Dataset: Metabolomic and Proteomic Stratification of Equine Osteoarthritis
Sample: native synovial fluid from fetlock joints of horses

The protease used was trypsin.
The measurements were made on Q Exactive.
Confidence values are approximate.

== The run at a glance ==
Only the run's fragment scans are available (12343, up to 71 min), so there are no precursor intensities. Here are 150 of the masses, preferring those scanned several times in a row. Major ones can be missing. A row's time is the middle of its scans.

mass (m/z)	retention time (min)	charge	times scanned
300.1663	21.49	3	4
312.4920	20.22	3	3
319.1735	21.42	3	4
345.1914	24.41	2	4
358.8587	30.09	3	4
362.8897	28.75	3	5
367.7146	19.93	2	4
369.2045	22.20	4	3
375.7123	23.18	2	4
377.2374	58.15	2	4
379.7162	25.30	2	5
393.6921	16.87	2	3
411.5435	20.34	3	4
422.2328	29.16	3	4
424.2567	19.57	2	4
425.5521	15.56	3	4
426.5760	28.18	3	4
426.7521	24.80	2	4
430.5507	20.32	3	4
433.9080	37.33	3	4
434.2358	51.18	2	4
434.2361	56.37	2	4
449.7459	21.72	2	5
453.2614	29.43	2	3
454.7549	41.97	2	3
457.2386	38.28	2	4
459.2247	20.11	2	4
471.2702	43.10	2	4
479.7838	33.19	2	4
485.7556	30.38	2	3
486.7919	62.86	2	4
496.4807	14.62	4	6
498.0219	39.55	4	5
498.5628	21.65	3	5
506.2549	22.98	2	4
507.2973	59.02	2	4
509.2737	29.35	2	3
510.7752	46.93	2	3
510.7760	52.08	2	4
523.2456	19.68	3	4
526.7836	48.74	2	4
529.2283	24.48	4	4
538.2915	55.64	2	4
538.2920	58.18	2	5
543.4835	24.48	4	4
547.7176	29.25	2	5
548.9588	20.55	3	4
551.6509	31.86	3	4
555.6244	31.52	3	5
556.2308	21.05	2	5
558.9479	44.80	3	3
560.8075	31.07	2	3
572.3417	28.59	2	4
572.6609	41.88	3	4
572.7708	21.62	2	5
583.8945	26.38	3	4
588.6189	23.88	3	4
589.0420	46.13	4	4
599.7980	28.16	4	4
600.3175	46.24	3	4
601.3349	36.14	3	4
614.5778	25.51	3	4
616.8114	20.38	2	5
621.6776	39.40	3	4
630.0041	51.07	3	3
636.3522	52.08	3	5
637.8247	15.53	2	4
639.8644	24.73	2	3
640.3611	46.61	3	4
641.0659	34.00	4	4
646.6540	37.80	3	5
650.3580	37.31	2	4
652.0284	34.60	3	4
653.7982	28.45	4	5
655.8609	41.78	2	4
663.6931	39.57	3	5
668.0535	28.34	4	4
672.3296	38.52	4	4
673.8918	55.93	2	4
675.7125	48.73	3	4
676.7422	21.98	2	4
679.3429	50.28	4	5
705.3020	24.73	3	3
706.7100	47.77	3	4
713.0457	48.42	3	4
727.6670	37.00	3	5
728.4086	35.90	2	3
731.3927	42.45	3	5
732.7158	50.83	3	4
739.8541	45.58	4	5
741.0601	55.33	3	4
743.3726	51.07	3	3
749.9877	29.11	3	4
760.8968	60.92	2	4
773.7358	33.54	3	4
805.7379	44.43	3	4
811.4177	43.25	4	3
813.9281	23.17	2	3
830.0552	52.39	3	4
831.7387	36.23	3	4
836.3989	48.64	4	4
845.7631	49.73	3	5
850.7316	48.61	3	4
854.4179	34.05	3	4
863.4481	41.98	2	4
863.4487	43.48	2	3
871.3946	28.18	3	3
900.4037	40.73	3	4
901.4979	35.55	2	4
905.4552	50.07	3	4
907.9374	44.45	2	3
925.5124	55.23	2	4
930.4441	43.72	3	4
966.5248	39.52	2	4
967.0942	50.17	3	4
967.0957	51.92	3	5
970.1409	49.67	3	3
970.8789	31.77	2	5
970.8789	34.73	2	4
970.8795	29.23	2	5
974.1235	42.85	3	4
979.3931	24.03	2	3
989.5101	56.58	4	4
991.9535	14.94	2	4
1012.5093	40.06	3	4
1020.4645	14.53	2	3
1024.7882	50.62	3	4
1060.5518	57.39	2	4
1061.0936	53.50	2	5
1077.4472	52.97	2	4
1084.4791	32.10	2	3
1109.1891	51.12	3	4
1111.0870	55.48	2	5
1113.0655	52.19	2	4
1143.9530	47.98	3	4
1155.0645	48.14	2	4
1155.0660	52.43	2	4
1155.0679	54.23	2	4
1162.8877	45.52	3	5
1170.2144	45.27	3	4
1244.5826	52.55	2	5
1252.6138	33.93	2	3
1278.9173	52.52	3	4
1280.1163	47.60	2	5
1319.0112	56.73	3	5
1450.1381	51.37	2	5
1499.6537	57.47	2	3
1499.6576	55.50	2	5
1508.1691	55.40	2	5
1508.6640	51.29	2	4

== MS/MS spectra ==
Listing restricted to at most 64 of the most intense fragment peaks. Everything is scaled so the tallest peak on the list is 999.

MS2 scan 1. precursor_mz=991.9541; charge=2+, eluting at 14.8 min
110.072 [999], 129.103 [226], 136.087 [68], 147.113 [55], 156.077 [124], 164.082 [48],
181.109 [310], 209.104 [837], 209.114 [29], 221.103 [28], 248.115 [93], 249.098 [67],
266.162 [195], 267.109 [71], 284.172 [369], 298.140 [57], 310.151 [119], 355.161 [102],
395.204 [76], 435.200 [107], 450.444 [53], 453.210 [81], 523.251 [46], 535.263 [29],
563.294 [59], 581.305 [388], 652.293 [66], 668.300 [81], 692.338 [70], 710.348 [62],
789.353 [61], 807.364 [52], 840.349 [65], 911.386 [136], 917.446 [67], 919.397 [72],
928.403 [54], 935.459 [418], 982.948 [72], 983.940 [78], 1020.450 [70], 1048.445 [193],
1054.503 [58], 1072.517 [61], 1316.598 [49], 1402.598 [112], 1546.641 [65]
Peptide matches: {"HATKDDNEHPQEPAEHK": "99%"}
Explained peaks: 110.07 imm. H, 129.10 y1-H2O, 147.11 y1, 181.11 a2, 209.10 b2, 249.10 EH-H2O internal, 266.16 y2-H2O, 267.11 EH internal, 284.17 y2, 298.14 EPA internal, 310.15 b3, 355.16 PQE internal, 395.20 y3-H2O, 435.20 PAEH internal, 523.25 PQEPA internal, 535.26 b5-H2O, 563.29 y5-H2O, 581.31 y5, 652.29 PQEPAE internal, 668.30 b6, 692.34 y6-H2O, 710.35 y6, 911.39 b8, 917.45 y8-H2O, 935.46 y8, 982.95 precursor-H2O²⁺, 1020.45 a9, 1048.45 b9, 1054.50 y9-H2O, 1072.52 y9, 1402.60 b12

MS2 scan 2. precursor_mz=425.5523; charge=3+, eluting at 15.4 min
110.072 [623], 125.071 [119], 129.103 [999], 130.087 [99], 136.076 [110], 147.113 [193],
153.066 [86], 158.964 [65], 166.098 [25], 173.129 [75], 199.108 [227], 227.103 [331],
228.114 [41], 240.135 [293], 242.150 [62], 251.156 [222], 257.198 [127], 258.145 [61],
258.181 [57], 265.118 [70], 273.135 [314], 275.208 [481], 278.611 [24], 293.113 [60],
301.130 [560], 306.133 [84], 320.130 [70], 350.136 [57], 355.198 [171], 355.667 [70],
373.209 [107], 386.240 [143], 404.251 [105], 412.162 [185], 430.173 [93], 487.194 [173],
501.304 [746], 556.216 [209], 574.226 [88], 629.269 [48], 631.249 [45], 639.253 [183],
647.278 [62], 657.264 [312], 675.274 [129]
Peptide matches: {"HYEGSTVPEKK": "99%"}
Explained peaks: 110.07 imm. H, 129.10 y1-H2O, 130.09 y1-NH3, 136.08 imm. Y, 147.11 y1, 199.11 PE-CO internal, 227.10 PE internal, 240.14 EK-H2O internal, 242.15 y4-H2O²⁺, 251.16 y4²⁺, 257.20 y2-H2O, 258.15 EK internal, 258.18 y2-NH3, 265.12 YE-CO internal, 273.14 a2, 275.21 y2, 278.61 b5-H2O²⁺, 293.11 YE internal, 301.13 b2, 350.14 YEG internal, 355.20 PEK internal, 386.24 y3-H2O, 404.25 y3, 412.16 b3-H2O, 430.17 b3, 487.19 b4, 501.30 y4, 556.22 b5-H2O, 574.23 b5, 647.28 a6, 657.26 b6-H2O, 675.27 b6

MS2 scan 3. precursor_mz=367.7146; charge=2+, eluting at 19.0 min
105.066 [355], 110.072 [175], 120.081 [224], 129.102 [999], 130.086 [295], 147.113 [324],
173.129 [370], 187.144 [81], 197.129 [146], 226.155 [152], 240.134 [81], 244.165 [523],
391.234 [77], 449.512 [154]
Peptide matches: {"KASGFPK": "95%"}
Explained peaks: 120.08 imm. F, 129.10 y1-H2O, 130.09 y1-NH3, 147.11 y1, 226.16 y2-H2O, 244.17 y2, 391.23 y3

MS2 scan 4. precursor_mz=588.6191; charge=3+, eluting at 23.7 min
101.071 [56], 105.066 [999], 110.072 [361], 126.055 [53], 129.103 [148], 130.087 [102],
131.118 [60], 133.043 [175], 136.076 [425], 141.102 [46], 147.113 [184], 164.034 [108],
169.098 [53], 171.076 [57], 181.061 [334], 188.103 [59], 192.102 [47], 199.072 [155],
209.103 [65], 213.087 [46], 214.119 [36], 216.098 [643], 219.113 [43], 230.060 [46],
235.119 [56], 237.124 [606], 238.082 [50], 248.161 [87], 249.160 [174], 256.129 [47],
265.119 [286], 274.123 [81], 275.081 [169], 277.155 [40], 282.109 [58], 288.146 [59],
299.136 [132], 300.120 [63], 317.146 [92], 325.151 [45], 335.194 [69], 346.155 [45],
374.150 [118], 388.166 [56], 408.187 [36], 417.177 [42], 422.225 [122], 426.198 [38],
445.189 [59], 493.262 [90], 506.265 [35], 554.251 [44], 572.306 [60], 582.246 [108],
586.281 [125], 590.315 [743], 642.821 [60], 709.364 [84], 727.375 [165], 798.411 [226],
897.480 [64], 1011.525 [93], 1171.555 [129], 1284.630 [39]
Peptide matches: {"SQTYIC(cam)NVAHPASSTK": "99%"}
Explained peaks: 101.07 imm. Q, 110.07 imm. H, 129.10 y1-H2O, 130.09 y1-NH3, 133.04 imm. C(cam), 136.08 imm. Y, 141.10 PA-CO internal, 147.11 y1, 169.10 PA internal, 188.10 a2, 199.07 b2-NH3, 209.10 AH internal, 214.12 NV internal, 216.10 b2, 235.12 HP internal, 237.12 TY-CO internal, 248.16 y2, 249.16 YI-CO internal, 256.13 PAS internal, 265.12 TY internal, 274.12 IC(cam) internal, 275.08 C(cam)N internal, 277.16 YI internal, 299.14 b3-H2O, 300.12 b3-NH3, 317.15 b3, 335.19 y3, 374.15 C(cam)NV internal, 388.17 IC(cam)N internal, 422.23 y4, 445.19 C(cam)NVA internal, 493.26 y5, 506.27 y10²⁺, 572.31 y6-H2O, 586.28 y11²⁺, 590.32 y6, 642.82 y12²⁺, 709.36 y7-H2O, 727.38 y7, 798.41 y8, 897.48 y9, 1011.53 y10, 1171.56 y11, 1284.63 y12

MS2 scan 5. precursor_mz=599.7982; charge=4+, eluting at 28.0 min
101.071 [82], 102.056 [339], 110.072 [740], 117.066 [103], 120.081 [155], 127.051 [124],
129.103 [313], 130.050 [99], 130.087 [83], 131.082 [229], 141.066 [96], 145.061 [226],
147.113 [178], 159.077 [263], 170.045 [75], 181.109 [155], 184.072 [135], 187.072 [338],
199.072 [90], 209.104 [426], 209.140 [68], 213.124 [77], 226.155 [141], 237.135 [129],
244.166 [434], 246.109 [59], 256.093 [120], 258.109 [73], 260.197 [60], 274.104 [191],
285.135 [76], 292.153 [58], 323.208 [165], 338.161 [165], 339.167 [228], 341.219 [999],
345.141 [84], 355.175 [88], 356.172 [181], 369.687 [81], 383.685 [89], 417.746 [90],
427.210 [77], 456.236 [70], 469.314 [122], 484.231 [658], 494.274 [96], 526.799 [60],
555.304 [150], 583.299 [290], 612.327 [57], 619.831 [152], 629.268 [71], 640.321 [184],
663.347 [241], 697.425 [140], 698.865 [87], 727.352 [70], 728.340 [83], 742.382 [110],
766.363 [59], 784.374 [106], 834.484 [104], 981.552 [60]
Peptide matches: {"HAFAGVGSGESASGEAFHVEKPPK": "99%"}
Explained peaks: 102.06 imm. E, 110.07 imm. H, 117.07 GS-CO internal, 120.08 imm. F, 127.05 GS-H2O internal, 129.10 y1-H2O, 130.09 y1-NH3, 131.08 SA-CO internal, 141.07 SA-H2O internal, 145.06 GS internal, 147.11 y1, 159.08 SA internal, 181.11 a2, 187.07 GE internal, 209.10 b2, 209.14 HV-CO internal, 226.16 y2-H2O, 237.14 HV internal, 244.17 y2, 246.11 SAS internal, 256.09 SGE-H2O internal, 258.11 GEA internal, 274.10 SGE internal, 285.14 FH internal, 292.15 b6²⁺, 323.21 y3-H2O, 338.16 b3-H2O, 341.22 y3, 345.14 GESA internal, 355.18 b8-H2O²⁺, 356.17 b3, 383.69 b9-H2O²⁺, 417.75 y7²⁺, 427.21 b4, 456.24 a5, 469.31 y4, 484.23 b5, 494.27 HVEK internal, 526.80 y9²⁺, 555.30 a6, 583.30 b6, 612.33 a7, 619.83 y11²⁺, 640.32 b7, 663.35 y12²⁺, 697.43 y6, 698.87 y13²⁺, 727.35 b8, 742.38 y14²⁺, 766.36 b9-H2O, 784.37 b9, 834.48 y7, 981.55 y8

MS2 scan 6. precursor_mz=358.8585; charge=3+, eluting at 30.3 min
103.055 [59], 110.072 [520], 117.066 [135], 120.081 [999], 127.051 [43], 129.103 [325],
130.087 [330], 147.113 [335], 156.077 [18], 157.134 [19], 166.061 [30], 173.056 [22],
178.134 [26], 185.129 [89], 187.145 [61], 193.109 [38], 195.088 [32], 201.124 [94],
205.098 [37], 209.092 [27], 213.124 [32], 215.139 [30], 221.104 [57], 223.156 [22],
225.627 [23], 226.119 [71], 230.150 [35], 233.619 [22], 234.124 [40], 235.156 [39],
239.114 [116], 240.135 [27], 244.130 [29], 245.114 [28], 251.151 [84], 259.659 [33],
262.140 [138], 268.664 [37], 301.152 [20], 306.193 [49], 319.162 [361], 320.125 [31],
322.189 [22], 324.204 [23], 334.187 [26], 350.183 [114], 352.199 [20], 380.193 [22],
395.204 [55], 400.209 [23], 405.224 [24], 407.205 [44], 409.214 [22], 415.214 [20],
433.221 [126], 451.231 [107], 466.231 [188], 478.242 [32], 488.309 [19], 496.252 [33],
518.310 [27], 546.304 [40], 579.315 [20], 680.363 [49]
Peptide matches: {"ITHINFSDK": "90%"}
Explained peaks: 110.07 imm. H, 120.08 imm. F, 129.10 y1-H2O, 130.09 y1-NH3, 147.11 y1, 187.15 a2, 215.14 b2, 221.10 TH-H2O internal, 223.16 HI-CO internal, 239.11 TH internal, 244.13 y2-H2O, 245.11 y2-NH3, 251.15 HI internal, 262.14 y2, 324.20 a3, 334.19 b3-H2O, 352.20 b3

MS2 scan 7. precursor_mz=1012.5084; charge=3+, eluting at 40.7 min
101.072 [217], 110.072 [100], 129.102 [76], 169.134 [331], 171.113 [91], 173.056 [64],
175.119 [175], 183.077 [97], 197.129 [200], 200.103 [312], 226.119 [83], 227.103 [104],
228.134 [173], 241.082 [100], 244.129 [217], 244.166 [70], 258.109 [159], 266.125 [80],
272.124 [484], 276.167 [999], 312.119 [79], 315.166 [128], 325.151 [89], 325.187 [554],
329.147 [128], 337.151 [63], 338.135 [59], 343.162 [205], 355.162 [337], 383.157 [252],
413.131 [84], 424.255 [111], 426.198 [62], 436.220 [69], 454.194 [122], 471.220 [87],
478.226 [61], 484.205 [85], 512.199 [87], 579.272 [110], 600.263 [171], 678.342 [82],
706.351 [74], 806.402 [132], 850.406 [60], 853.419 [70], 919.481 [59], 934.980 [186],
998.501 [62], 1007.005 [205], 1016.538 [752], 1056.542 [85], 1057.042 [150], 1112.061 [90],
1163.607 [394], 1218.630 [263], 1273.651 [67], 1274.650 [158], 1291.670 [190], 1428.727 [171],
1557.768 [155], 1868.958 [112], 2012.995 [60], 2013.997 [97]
Peptide matches: {"DGVAQEPVQVGSPTIEHQFPLGAVTSDTR": "99%"}
Explained peaks: 101.07 imm. Q, 110.07 imm. H, 169.13 PV-CO internal, 171.11 VA internal, 173.06 b2, 175.12 y1, 197.13 PV internal, 200.10 AQ internal, 227.10 EP internal, 228.13 VQ internal, 244.13 a3, 258.11 QE internal, 266.13 HQ internal, 272.12 b3, 276.17 y2, 315.17 a4, 325.15 b4-H2O, 325.19 PVQ internal, 329.15 AQE internal, 337.15 QEP-H2O internal, 343.16 b4, 355.16 QEP internal, 424.26 PVQV internal, 426.20 AQEP internal, 454.19 b5-NH3, 471.22 b5, 478.23 y4, 579.27 y5, 600.26 b6, 678.34 y6, 706.35 y13-NH3²⁺, 806.40 y8, 919.48 y9, 934.98 y17²⁺, 998.50 y19-NH3²⁺, 1007.01 y19²⁺, 1016.54 y10, 1056.54 y20²⁺, 1057.04 y20²⁺ 13C, 1112.06 y21-NH3²⁺, 1163.61 y11, 1218.63 y23²⁺, 1273.65 y12-H2O, 1274.65 y12-NH3, 1291.67 y12, 1428.73 y13, 1557.77 y14, 1868.96 y17, 2013.00 y19, 2014.00 y19 13C

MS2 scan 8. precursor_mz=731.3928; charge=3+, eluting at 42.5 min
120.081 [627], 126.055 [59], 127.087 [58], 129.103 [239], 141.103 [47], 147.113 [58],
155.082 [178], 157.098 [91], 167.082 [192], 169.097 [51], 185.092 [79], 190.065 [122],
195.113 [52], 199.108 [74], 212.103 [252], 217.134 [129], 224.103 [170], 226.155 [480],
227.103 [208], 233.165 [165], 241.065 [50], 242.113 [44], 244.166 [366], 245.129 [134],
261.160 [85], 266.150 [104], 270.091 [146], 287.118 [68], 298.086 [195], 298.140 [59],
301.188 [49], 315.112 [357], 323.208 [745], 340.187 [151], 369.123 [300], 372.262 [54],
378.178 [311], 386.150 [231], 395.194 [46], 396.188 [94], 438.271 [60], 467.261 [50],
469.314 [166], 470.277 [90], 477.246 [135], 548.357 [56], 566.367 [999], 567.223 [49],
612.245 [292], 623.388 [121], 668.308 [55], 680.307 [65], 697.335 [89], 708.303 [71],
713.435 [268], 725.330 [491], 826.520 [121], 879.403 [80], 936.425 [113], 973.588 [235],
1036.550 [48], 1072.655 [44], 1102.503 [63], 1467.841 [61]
Peptide matches: {"(cam)-C(cam)PAPELPGGPSVFIFPPKPK": "50%"}
Explained peaks: 120.08 imm. F, 127.09 PG-CO internal, 129.10 y1-H2O, 141.10 PA-CO internal, 147.11 y1, 155.08 PG internal, 157.10 PS-CO internal, 167.08 PS-H2O internal, 169.10 PA internal, 185.09 PS internal, 190.07 a1, 195.11 PP internal, 199.11 PE-CO internal, 212.10 PGG internal, 217.13 FP-CO internal, 224.10 GPS-H2O internal, 226.16 y2-H2O, 227.10 PE internal, 233.17 FI-CO internal, 242.11 GPS internal, 244.17 y2, 245.13 FP internal, 261.16 FI internal, 266.15 PAP internal, 287.12 a2, 298.14 APE internal, 315.11 b2, 323.21 PPK internal, 340.19 PEL internal, 372.26 y3, 386.15 b3, 395.19 PAPE internal, 396.19 PGGPS internal, 469.31 y4, 470.28 FPPK internal, 566.37 y5, 612.25 b5, 697.34 a6, 713.44 y6, 725.33 b6, 826.52 y7, 879.40 b8, 936.43 b9, 973.59 y8, 1072.66 y9, 1102.50 b11-H2O, 1467.84 y14

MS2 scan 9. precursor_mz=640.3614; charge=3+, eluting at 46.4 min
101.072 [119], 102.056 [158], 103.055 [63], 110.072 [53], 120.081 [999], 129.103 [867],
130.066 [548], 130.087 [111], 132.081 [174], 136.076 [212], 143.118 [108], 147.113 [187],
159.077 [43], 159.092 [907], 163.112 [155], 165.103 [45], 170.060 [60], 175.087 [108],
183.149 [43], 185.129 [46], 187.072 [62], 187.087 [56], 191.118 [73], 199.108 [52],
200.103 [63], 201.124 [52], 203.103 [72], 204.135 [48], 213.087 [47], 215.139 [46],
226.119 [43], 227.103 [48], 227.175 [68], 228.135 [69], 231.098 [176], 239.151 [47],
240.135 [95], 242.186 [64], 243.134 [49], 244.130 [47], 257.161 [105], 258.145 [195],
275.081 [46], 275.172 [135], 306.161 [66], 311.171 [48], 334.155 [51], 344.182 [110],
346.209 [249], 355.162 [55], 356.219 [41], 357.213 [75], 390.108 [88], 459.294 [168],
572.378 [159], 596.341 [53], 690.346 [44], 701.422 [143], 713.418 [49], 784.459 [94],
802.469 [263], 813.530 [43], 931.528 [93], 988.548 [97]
Peptide matches: {"LKDKEVAFWTELLAQK": "99%"}
Explained peaks: 101.07 imm. Q, 102.06 imm. E, 120.08 imm. F, 129.10 y1-H2O, 130.09 y1-NH3, 147.11 y1, 159.09 imm. W, 185.13 LA internal, 200.10 AQ internal, 203.10 TE-CO internal, 213.09 TE-H2O internal, 215.14 EL-CO internal, 227.18 LL internal, 231.10 TE internal, 242.19 b2, 243.13 EL internal, 244.13 KD internal, 257.16 y2-H2O, 258.15 y2-NH3, 275.17 y2, 306.16 FW-CO internal, 334.16 FW internal, 344.18 TEL internal, 346.21 y3, 356.22 ELL internal, 357.21 b3, 459.29 y4, 572.38 y5, 596.34 b5-H2O, 701.42 y6, 713.42 b6, 784.46 b7, 802.47 y7, 931.53 b8, 988.55 y8

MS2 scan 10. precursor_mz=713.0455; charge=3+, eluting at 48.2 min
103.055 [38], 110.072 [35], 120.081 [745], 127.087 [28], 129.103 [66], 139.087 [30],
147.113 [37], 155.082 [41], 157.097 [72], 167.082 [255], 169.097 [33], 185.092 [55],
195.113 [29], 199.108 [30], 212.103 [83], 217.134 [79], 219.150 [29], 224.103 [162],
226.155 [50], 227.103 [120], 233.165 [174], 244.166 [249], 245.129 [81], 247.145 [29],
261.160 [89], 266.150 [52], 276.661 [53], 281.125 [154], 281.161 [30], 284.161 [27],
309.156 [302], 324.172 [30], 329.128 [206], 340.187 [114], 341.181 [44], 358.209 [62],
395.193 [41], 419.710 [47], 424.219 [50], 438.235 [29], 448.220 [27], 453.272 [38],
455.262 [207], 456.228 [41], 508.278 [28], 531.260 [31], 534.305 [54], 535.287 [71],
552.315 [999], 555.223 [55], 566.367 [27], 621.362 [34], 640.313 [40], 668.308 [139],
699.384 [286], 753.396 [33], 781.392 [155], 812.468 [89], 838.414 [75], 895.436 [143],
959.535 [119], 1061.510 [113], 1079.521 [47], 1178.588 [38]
Peptide matches: {"C(cam)PAPELLGGPSVFIFPPNPK": "98%"}
Explained peaks: 120.08 imm. F, 127.09 GP-CO internal, 129.10 y1-H2O, 147.11 y1, 155.08 GP internal, 157.10 PS-CO internal, 167.08 PS-H2O internal, 169.10 PA internal, 185.09 PS internal, 195.11 PP internal, 199.11 PE-CO internal, 212.10 PN internal, 217.13 FP-CO internal, 219.15 VF-CO internal, 226.16 y2-H2O, 227.10 PE internal, 233.17 FI-CO internal, 244.17 y2, 245.13 FP internal, 247.15 VF internal, 261.16 FI internal, 266.15 PAP internal, 276.66 y5²⁺, 284.16 PSV internal, 309.16 PPN internal, 329.13 b3, 340.19 PEL internal, 341.18 y3-NH3, 358.21 y3, 395.19 PAPE internal, 438.24 y4-NH3, 453.27 PELL internal, 455.26 y4, 456.23 FPPN internal, 508.28 PAPEL internal, 535.29 y5-NH3, 552.32 y5, 555.22 b5, 621.36 PAPELL internal, 640.31 a6, 668.31 b6, 699.38 y6, 753.40 a7, 781.39 b7, 812.47 y7, 838.41 b8, 895.44 b9, 959.54 y8, 1061.51 b11-H2O, 1079.52 b11, 1178.59 b12

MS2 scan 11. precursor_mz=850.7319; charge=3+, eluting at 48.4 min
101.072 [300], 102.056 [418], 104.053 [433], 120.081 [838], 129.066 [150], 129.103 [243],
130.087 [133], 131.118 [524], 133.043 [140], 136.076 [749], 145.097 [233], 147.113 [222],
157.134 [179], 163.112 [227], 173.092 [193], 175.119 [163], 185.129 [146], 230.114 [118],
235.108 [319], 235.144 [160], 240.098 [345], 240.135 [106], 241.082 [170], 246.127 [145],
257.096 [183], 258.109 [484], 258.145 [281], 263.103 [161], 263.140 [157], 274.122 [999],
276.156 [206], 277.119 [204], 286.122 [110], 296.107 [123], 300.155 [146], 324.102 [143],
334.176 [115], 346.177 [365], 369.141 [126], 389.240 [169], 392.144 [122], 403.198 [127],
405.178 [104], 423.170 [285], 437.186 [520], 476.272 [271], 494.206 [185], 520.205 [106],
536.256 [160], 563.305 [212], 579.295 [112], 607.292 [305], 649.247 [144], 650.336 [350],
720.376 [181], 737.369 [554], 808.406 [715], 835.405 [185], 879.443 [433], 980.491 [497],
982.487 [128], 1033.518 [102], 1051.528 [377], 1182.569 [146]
Peptide matches: {"LC(cam)YVALDFEQEMATAASSSSLEK": "99%"}
Explained peaks: 101.07 imm. Q, 102.06 imm. E, 104.05 imm. M, 120.08 imm. F, 129.10 y1-H2O, 130.09 y1-NH3, 133.04 imm. C(cam), 136.08 imm. Y, 145.10 AT-CO internal, 147.11 y1, 157.13 AL-CO internal, 173.09 AT internal, 185.13 AL internal, 230.11 AAS internal, 235.11 DF-CO internal, 235.14 YV-CO internal, 240.10 EQ-H2O internal, 246.13 a2, 258.11 EQ internal, 258.15 y2-H2O, 263.10 DF internal, 263.14 YV internal, 274.12 b2, 276.16 y2, 277.12 FE internal, 296.11 C(cam)Y-CO internal, 300.16 ALD internal, 324.10 C(cam)Y internal, 334.18 YVA internal, 389.24 y3, 392.14 DFE internal, 405.18 FEQ internal, 423.17 C(cam)YV internal, 437.19 b3, 476.27 y4, 494.21 C(cam)YVA internal, 520.21 DFEQ internal, 536.26 b4, 563.31 y5, 579.30 a5, 607.29 b5, 650.34 y6, 720.38 b6, 737.37 y7, 808.41 y8, 835.41 b7, 879.44 y9, 980.49 y10, 1033.52 y11-H2O, 1051.53 y11, 1182.57 y12

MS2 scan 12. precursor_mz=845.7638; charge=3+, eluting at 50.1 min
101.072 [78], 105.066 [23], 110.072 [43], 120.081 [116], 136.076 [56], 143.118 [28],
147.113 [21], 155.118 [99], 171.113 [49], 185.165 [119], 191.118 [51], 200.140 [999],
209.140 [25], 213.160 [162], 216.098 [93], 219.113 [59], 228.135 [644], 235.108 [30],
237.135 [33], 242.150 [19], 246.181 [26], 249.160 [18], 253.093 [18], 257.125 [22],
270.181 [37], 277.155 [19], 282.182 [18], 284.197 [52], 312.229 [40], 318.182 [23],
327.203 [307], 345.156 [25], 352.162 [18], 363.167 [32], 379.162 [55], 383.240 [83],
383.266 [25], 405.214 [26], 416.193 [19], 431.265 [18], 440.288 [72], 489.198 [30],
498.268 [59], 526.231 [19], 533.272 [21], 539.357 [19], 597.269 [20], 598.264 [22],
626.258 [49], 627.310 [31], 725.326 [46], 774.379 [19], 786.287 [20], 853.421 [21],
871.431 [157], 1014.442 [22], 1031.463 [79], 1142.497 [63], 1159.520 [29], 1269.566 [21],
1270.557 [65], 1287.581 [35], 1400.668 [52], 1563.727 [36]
Peptide matches: {"(cam)-GLVLVAFSQYLQQC(cam)PFEDHVK": "75%"}
Explained peaks: 101.07 imm. Q, 110.07 imm. H, 120.08 imm. F, 136.08 imm. Y, 143.12 VA-CO internal, 147.11 y1, 171.11 VA internal, 185.17 LV-CO internal, 191.12 AF-CO internal, 200.14 a2, 209.14 HV-CO internal, 213.16 LV internal, 216.10 SQ internal, 219.11 AF internal, 228.14 b2, 235.11 FS internal, 237.14 HV internal, 242.15 LQ internal, 246.18 y2, 249.16 YL-CO internal, 253.09 DH internal, 257.13 QQ internal, 277.16 YL internal, 284.20 LVA internal, 312.23 VLV internal, 318.18 VAF internal, 327.20 b3, 345.16 FSQ-H2O internal, 352.16 DHV internal, 363.17 FSQ internal, 379.16 SQY internal, 383.24 y3, 383.27 VLVA internal, 405.21 QYL internal, 431.27 LVAF internal, 440.29 b4, 489.20 PFED internal, 498.27 y4, 526.23 FSQY internal, 533.27 QYLQ internal, 539.36 b5, 626.26 PFEDH internal, 627.31 y5, 725.33 PFEDHV internal, 774.38 y6, 853.42 y7-H2O, 871.43 y7, 1014.44 y8-NH3, 1031.46 y8, 1142.50 y9-NH3, 1159.52 y9, 1269.57 y10-H2O, 1270.56 y10-NH3, 1287.58 y10, 1400.67 y11, 1563.73 y12

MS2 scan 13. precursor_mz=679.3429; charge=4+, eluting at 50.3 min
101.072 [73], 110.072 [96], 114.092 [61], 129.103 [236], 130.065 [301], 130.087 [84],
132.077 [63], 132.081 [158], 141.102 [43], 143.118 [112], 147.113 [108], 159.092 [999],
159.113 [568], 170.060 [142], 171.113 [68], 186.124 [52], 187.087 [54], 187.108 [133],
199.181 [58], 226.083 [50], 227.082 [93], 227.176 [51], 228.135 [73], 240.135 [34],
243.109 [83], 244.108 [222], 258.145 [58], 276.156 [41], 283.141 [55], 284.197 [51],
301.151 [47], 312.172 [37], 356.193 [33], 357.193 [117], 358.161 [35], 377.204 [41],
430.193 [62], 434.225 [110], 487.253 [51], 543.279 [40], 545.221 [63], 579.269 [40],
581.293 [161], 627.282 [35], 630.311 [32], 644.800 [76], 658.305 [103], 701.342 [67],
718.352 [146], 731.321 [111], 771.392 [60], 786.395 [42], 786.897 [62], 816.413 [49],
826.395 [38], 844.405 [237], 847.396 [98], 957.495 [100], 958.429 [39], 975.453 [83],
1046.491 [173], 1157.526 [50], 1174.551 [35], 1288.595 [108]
Peptide matches: {"SVDGKEDLIWGLLNQAQEHFGTEK": "99%"}
Explained peaks: 101.07 imm. Q, 110.07 imm. H, 129.10 y1-H2O, 130.09 y1-NH3, 143.12 GL-CO internal, 147.11 y1, 159.09 imm. W, 159.11 a2, 171.11 GL internal, 186.12 GK internal, 187.11 b2, 199.18 LI-CO internal, 227.18 LI internal, 228.14 LN internal, 243.11 NQ internal, 244.11 WG internal, 258.15 y2-H2O, 276.16 y2, 283.14 y7³⁺, 284.20 GLL internal, 301.15 DGK internal, 356.19 LNQ internal, 357.19 IWG internal, 358.16 EDL internal, 377.20 y3, 430.19 DGKE internal, 434.23 y4, 487.25 b5, 579.27 y10-NH3²⁺, 581.29 y5, 644.80 y11²⁺, 701.34 y12²⁺, 718.35 y6, 731.32 b7, 786.40 y14²⁺, 786.90 y14²⁺ 13C, 816.41 a8, 826.40 b8-H2O, 844.41 b8, 847.40 y7, 957.50 b9, 958.43 y8-NH3, 975.45 y8, 1046.49 y9, 1157.53 y10-NH3, 1174.55 y10, 1288.60 y11

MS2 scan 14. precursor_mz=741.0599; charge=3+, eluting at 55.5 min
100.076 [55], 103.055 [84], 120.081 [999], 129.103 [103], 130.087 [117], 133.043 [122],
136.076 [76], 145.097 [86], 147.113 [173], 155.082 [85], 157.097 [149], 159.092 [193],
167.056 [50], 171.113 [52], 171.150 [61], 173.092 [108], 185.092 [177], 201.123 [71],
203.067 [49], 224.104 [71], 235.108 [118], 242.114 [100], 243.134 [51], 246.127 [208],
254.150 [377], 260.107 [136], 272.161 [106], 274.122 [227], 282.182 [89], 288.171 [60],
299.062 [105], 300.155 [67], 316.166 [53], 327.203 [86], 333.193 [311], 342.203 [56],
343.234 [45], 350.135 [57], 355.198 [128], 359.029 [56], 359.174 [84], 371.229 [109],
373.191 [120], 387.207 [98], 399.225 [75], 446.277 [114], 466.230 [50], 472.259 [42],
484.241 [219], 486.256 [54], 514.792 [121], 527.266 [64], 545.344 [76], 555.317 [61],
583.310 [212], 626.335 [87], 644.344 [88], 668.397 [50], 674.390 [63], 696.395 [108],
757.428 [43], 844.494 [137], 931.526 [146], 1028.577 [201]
Peptide matches: {"ATVVC(cam)LISDFSPSGLEVIWK": "99%"}
Explained peaks: 120.08 imm. F, 129.10 y1-H2O, 130.09 y1-NH3, 133.04 imm. C(cam), 145.10 a2, 147.11 y1, 155.08 b2-H2O, 157.10 SP-CO internal, 159.09 imm. W, 171.11 GL internal, 173.09 b2, 185.09 SP internal, 201.12 TV internal, 203.07 SD internal, 224.10 PSG-H2O internal, 235.11 FS internal, 242.11 PSG internal, 243.13 LE internal, 246.13 C(cam)L-CO internal, 254.15 b3-H2O, 260.11 VC(cam) internal, 272.16 b3, 274.12 C(cam)L internal, 300.16 GLE internal, 316.17 y2-NH3, 333.19 y2, 342.20 LEV internal, 343.23 a4, 350.14 SDF internal, 355.20 PSGL internal, 359.17 VVC(cam) internal, 371.23 b4, 373.19 VC(cam)L internal, 387.21 C(cam)LI internal, 399.23 GLEV internal, 446.28 y3, 472.26 VVC(cam)L internal, 484.24 PSGLE internal, 514.79 y9²⁺, 545.34 y4, 583.31 PSGLEV internal, 626.34 b6-H2O, 644.34 b6, 674.39 y5, 757.43 b7, 844.49 y7, 931.53 y8, 1028.58 y9

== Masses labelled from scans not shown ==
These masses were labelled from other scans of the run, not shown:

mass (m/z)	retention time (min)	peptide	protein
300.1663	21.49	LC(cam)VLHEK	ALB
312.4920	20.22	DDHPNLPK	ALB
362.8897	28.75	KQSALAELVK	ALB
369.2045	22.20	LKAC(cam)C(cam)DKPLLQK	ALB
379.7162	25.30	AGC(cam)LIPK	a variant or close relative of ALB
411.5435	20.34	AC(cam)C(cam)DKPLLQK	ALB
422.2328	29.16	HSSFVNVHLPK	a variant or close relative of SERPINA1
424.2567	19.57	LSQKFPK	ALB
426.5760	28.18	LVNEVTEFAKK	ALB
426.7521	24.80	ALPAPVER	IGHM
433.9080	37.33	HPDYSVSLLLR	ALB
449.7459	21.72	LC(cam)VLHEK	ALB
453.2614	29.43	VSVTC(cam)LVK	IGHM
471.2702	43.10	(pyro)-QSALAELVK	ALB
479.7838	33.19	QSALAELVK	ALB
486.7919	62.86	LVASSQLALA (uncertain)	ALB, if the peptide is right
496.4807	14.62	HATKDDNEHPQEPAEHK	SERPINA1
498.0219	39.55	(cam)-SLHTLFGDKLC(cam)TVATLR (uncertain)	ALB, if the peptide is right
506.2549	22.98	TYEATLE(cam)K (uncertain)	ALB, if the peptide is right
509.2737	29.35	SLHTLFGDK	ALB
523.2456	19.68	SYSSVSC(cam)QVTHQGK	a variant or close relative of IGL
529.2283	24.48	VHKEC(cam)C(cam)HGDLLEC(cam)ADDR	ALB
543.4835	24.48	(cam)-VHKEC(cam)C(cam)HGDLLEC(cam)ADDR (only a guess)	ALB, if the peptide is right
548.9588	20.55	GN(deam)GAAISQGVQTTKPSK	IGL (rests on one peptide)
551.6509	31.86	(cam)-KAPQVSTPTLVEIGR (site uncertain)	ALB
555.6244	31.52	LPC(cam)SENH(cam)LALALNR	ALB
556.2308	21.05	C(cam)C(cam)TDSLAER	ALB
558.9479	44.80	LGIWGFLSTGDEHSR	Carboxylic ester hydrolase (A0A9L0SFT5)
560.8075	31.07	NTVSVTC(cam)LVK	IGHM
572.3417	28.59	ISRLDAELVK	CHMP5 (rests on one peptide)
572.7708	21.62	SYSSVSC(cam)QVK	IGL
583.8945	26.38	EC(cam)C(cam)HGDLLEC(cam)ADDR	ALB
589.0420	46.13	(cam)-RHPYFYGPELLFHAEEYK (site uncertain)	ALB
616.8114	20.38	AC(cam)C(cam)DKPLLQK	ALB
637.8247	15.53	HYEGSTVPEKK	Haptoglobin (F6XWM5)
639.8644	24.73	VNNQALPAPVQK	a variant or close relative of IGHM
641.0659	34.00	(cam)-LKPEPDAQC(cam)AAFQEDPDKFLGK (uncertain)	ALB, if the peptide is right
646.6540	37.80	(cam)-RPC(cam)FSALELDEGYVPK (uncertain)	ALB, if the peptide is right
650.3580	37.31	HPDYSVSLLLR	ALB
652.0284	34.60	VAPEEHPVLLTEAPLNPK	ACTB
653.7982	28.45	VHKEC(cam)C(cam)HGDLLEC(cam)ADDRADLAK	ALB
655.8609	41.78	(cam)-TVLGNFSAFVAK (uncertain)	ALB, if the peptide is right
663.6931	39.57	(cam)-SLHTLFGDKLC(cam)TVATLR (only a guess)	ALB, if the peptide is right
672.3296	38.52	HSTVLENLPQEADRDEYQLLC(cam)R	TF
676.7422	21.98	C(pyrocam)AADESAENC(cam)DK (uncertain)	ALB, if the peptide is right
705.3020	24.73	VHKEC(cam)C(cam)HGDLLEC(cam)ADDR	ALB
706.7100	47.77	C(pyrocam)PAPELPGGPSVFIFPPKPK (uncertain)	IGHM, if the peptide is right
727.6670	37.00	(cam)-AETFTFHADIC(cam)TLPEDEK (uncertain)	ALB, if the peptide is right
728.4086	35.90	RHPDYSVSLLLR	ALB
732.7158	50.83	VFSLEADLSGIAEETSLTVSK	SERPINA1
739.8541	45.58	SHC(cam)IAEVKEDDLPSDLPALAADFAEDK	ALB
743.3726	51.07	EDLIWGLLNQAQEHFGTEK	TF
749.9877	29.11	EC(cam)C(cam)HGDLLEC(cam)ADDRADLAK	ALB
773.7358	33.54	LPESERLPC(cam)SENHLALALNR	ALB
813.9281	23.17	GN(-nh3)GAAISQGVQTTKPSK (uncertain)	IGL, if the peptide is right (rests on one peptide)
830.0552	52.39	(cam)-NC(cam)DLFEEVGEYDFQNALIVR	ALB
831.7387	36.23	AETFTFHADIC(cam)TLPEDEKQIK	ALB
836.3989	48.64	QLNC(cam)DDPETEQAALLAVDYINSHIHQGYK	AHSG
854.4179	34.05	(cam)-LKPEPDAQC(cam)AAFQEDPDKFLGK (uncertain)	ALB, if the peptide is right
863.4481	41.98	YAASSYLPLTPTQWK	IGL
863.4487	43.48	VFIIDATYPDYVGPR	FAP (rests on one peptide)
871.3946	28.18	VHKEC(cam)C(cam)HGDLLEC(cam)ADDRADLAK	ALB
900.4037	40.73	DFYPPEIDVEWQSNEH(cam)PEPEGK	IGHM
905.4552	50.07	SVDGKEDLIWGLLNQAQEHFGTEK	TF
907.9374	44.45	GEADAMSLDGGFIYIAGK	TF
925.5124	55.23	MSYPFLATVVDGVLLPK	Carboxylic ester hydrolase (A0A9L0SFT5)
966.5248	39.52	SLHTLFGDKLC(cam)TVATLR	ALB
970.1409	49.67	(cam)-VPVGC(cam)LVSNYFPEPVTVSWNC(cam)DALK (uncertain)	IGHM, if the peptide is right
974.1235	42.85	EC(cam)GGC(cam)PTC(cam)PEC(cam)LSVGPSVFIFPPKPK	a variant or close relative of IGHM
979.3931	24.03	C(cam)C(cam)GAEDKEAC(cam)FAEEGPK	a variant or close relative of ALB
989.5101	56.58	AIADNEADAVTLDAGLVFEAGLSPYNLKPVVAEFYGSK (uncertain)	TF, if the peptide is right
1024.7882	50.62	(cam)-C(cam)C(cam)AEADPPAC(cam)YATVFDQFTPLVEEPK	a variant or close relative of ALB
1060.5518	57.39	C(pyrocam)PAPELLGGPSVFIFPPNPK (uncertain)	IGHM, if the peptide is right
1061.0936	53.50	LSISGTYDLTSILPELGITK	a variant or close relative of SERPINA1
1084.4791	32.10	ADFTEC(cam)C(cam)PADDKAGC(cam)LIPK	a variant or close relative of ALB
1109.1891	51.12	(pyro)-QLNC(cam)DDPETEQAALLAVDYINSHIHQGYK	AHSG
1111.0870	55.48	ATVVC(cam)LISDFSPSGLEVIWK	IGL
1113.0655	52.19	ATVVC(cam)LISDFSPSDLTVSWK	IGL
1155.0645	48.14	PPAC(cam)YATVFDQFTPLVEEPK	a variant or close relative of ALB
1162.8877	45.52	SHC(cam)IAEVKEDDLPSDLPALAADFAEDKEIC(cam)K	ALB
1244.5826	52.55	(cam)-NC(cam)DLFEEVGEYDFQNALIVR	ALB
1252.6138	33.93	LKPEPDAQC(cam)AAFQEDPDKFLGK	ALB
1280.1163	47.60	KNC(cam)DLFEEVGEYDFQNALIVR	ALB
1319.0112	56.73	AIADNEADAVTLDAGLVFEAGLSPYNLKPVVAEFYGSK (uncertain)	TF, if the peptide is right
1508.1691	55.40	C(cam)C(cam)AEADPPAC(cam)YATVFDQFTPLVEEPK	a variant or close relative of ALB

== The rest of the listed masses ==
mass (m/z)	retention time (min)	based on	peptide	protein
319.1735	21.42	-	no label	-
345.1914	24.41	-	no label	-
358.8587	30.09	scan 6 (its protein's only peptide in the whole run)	ITHINFSDK	PPP1R42 (rests on one peptide)
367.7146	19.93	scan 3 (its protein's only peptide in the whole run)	KASGFPK	ALOX5 (rests on one peptide)
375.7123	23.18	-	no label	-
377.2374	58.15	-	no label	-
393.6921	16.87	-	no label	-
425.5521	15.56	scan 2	HYEGSTVPEKK	Haptoglobin (F6XWM5)
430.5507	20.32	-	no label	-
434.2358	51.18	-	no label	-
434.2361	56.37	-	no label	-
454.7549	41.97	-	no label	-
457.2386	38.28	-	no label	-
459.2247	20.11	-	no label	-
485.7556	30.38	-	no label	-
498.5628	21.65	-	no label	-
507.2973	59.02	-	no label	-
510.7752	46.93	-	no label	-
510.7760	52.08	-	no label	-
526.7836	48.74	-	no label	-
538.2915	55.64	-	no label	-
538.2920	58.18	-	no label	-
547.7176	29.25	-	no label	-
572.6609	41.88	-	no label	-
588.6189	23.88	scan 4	SQTYIC(cam)NVAHPASSTK	IGHM
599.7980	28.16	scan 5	HAFAGVGSGESASGEAFHVEKPPK	AHSG
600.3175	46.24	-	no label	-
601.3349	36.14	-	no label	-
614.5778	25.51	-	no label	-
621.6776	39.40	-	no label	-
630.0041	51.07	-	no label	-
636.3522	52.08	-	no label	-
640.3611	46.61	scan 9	LKDKEVAFWTELLAQK	Carboxylic ester hydrolase (A0A9L0SFT5)
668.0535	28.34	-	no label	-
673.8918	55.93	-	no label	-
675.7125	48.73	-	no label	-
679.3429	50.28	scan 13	SVDGKEDLIWGLLNQAQEHFGTEK	TF
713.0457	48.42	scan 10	C(cam)PAPELLGGPSVFIFPPNPK	IGHM
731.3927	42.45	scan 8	(cam)-C(cam)PAPELPGGPSVFIFPPKPK (uncertain)	IGHM, if the peptide is right
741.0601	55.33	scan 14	ATVVC(cam)LISDFSPSGLEVIWK	IGL
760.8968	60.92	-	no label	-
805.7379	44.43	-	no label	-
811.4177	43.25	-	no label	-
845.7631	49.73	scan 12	(cam)-GLVLVAFSQYLQQC(cam)PFEDHVK (uncertain)	ALB, if the peptide is right
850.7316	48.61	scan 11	LC(cam)YVALDFEQEMATAASSSSLEK	ACTB
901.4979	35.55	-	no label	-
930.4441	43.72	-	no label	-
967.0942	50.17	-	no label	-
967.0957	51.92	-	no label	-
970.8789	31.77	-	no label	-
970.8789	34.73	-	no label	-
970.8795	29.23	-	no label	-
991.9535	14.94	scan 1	HATKDDNEHPQEPAEHK	SERPINA1
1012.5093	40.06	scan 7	DGVAQEPVQVGSPTIEHQFPLGAVTSDTR	A1BG
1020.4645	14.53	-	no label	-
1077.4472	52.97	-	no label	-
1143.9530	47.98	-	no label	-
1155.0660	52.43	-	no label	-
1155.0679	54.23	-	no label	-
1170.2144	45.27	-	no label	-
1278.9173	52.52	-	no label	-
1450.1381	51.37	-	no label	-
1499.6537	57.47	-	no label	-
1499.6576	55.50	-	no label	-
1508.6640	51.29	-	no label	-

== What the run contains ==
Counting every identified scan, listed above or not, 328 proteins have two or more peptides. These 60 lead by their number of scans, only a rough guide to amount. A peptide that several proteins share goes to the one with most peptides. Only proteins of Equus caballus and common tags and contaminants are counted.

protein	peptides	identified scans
Albumin (ALB, P35747)	165	2193
Immunoglobulin heavy constant mu (IGHM, H9GZQ9)	41	221
Serotransferrin (TF, P27425)	78	220
Alpha-2-macroglobulin (A2M, F6RI47)	65	121
Serpin family A member 1 (SERPINA1, F7CYP1)	35	113
Immmunoglobulin lambda light chain variable region (IGL, A0A0A1E406)	41	88
Immunoglobulin heavy constant mu (IGHM, A0A5F5PLA4)	27	85
Alpha-1-B glycoprotein (A1BG, F6VJR6)	25	81
Actin, cytoplasmic 1 (ACTB, P60708)	29	77
Carboxylic ester hydrolase (LOC100050685, A0A9L0SFT5)	31	74
Complement C3 (C3, A0A9L0RG95)	65	73
Alpha-2-HS-glycoprotein (AHSG, A0A5F5Q0V8)	13	69
Immunoglobulin heavy constant mu (IGHM, A0A3Q2I9S7)	17	64
Gelsolin (GSN, Q28372)	36	62
C4a anaphylatoxin (LOC100059239, A0A9L0R7H5)	48	56
Fibrinogen gamma chain (FGG, F6W2Y1)	26	56
Aggrecan core protein (ACAN, F7C3C6)	33	49
Thrombospondin-4 (THBS4, F7E0P3)	33	48
Fibrinogen beta chain (FGB, F6PH38)	27	48
Fibronectin (FN1, Q28377)	40	47
Vitamin D-binding protein (GC, F6T0P6)	26	47
Antithrombin-III (SERPINC1, A0A9L0S3J2)	26	46
Ceruloplasmin (CP, F6PQ46)	28	43
Haptoglobin (LOC100067869, F6XWM5)	16	43
phosphopyruvate hydratase (ENO1, A0A3Q2IEM4)	25	38
Fibrinogen alpha chain (FGA, A0A3Q2HTG2)	24	38
Immmunoglobulin lambda light chain variable region (IGL, A0A0A1E6F3)	7	38
Clusterin (CLU, Q29482)	20	36
Talin 1 (TLN1, A0A9L0T6A2)	31	35
Filamin A (FLNA, F7BH02)	32	34
Plasminogen (PLG, A0A9L0SQ87)	31	34
Apolipoprotein A-I (APOA1, A0A9L0RR06)	24	34
Hemopexin (HPX, F6X1I8)	19	34
Purine nucleoside phosphorylase (LOC100072592, F7AZD1)	17	34
Cartilage oligomeric matrix protein (COMP, F6U3D3)	24	33
Moesin (MSN, A0A3Q2HM18)	28	32
Complement factor B (CFB, A0A3Q2IDD2)	26	32
10-formyltetrahydrofolate dehydrogenase (ALDH1L1, H9H007)	25	27
Pyruvate kinase (PKM, A0A3Q2I196)	21	27
Fetuin B (FETUB, F6RRV1)	17	26
Ig mu chain C region (IGHM, A0A3Q2H908)	15	26
Xanthine dehydrogenase/oxidase (LOC100054601, A0A3Q2H3V8)	19	25
SMB domain-containing protein (F6VTD3)	18	25
Histidine-rich glycoprotein (hrg, A0A915VF08)	17	25
Decorin (DCN, O46542)	14	24
Vimentin (VIM, F7B5C4)	20	23
Lymphocyte cytosolic protein 1 (LCP1, A0A5F5Q0H5)	19	23
AHNAK nucleoprotein (AHNAK, A0A3Q2HJF2)	21	21
Complement factor H (CFH, F7E3H8)	19	21
Heat shock cognate 71 kDa protein (HSPA8, A2Q0Z1)	17	21
Guanine deaminase (GDA, A0A9L0RZV4)	17	21
Triosephosphate isomerase (TPI1, F6TZS9)	15	21
L-lactate dehydrogenase (LDHA, A0A9L0S7B8)	14	21
Aldo-keto reductase family 1 member A1 (AKR1A1, K9K2L1)	17	20
Thiol proteinase inhibitor (KNG1, F7C0D9)	17	20
Adenylyl cyclase-associated protein (A0A9L0R5P4)	14	20
Prothrombin (F2, F7BFJ1)	15	19
Tyrosine 3-monooxygenase/tryptophan 5-monooxygenase activation protein zeta (YWHAZ, A0A9L0SRR1)	15	19
Beta-2-glycoprotein 1 (APOH, F6Z041)	13	19
Aldo-keto reductase family 1 member B1 (AKR1B1, A0A3Q2HCD2)	16	18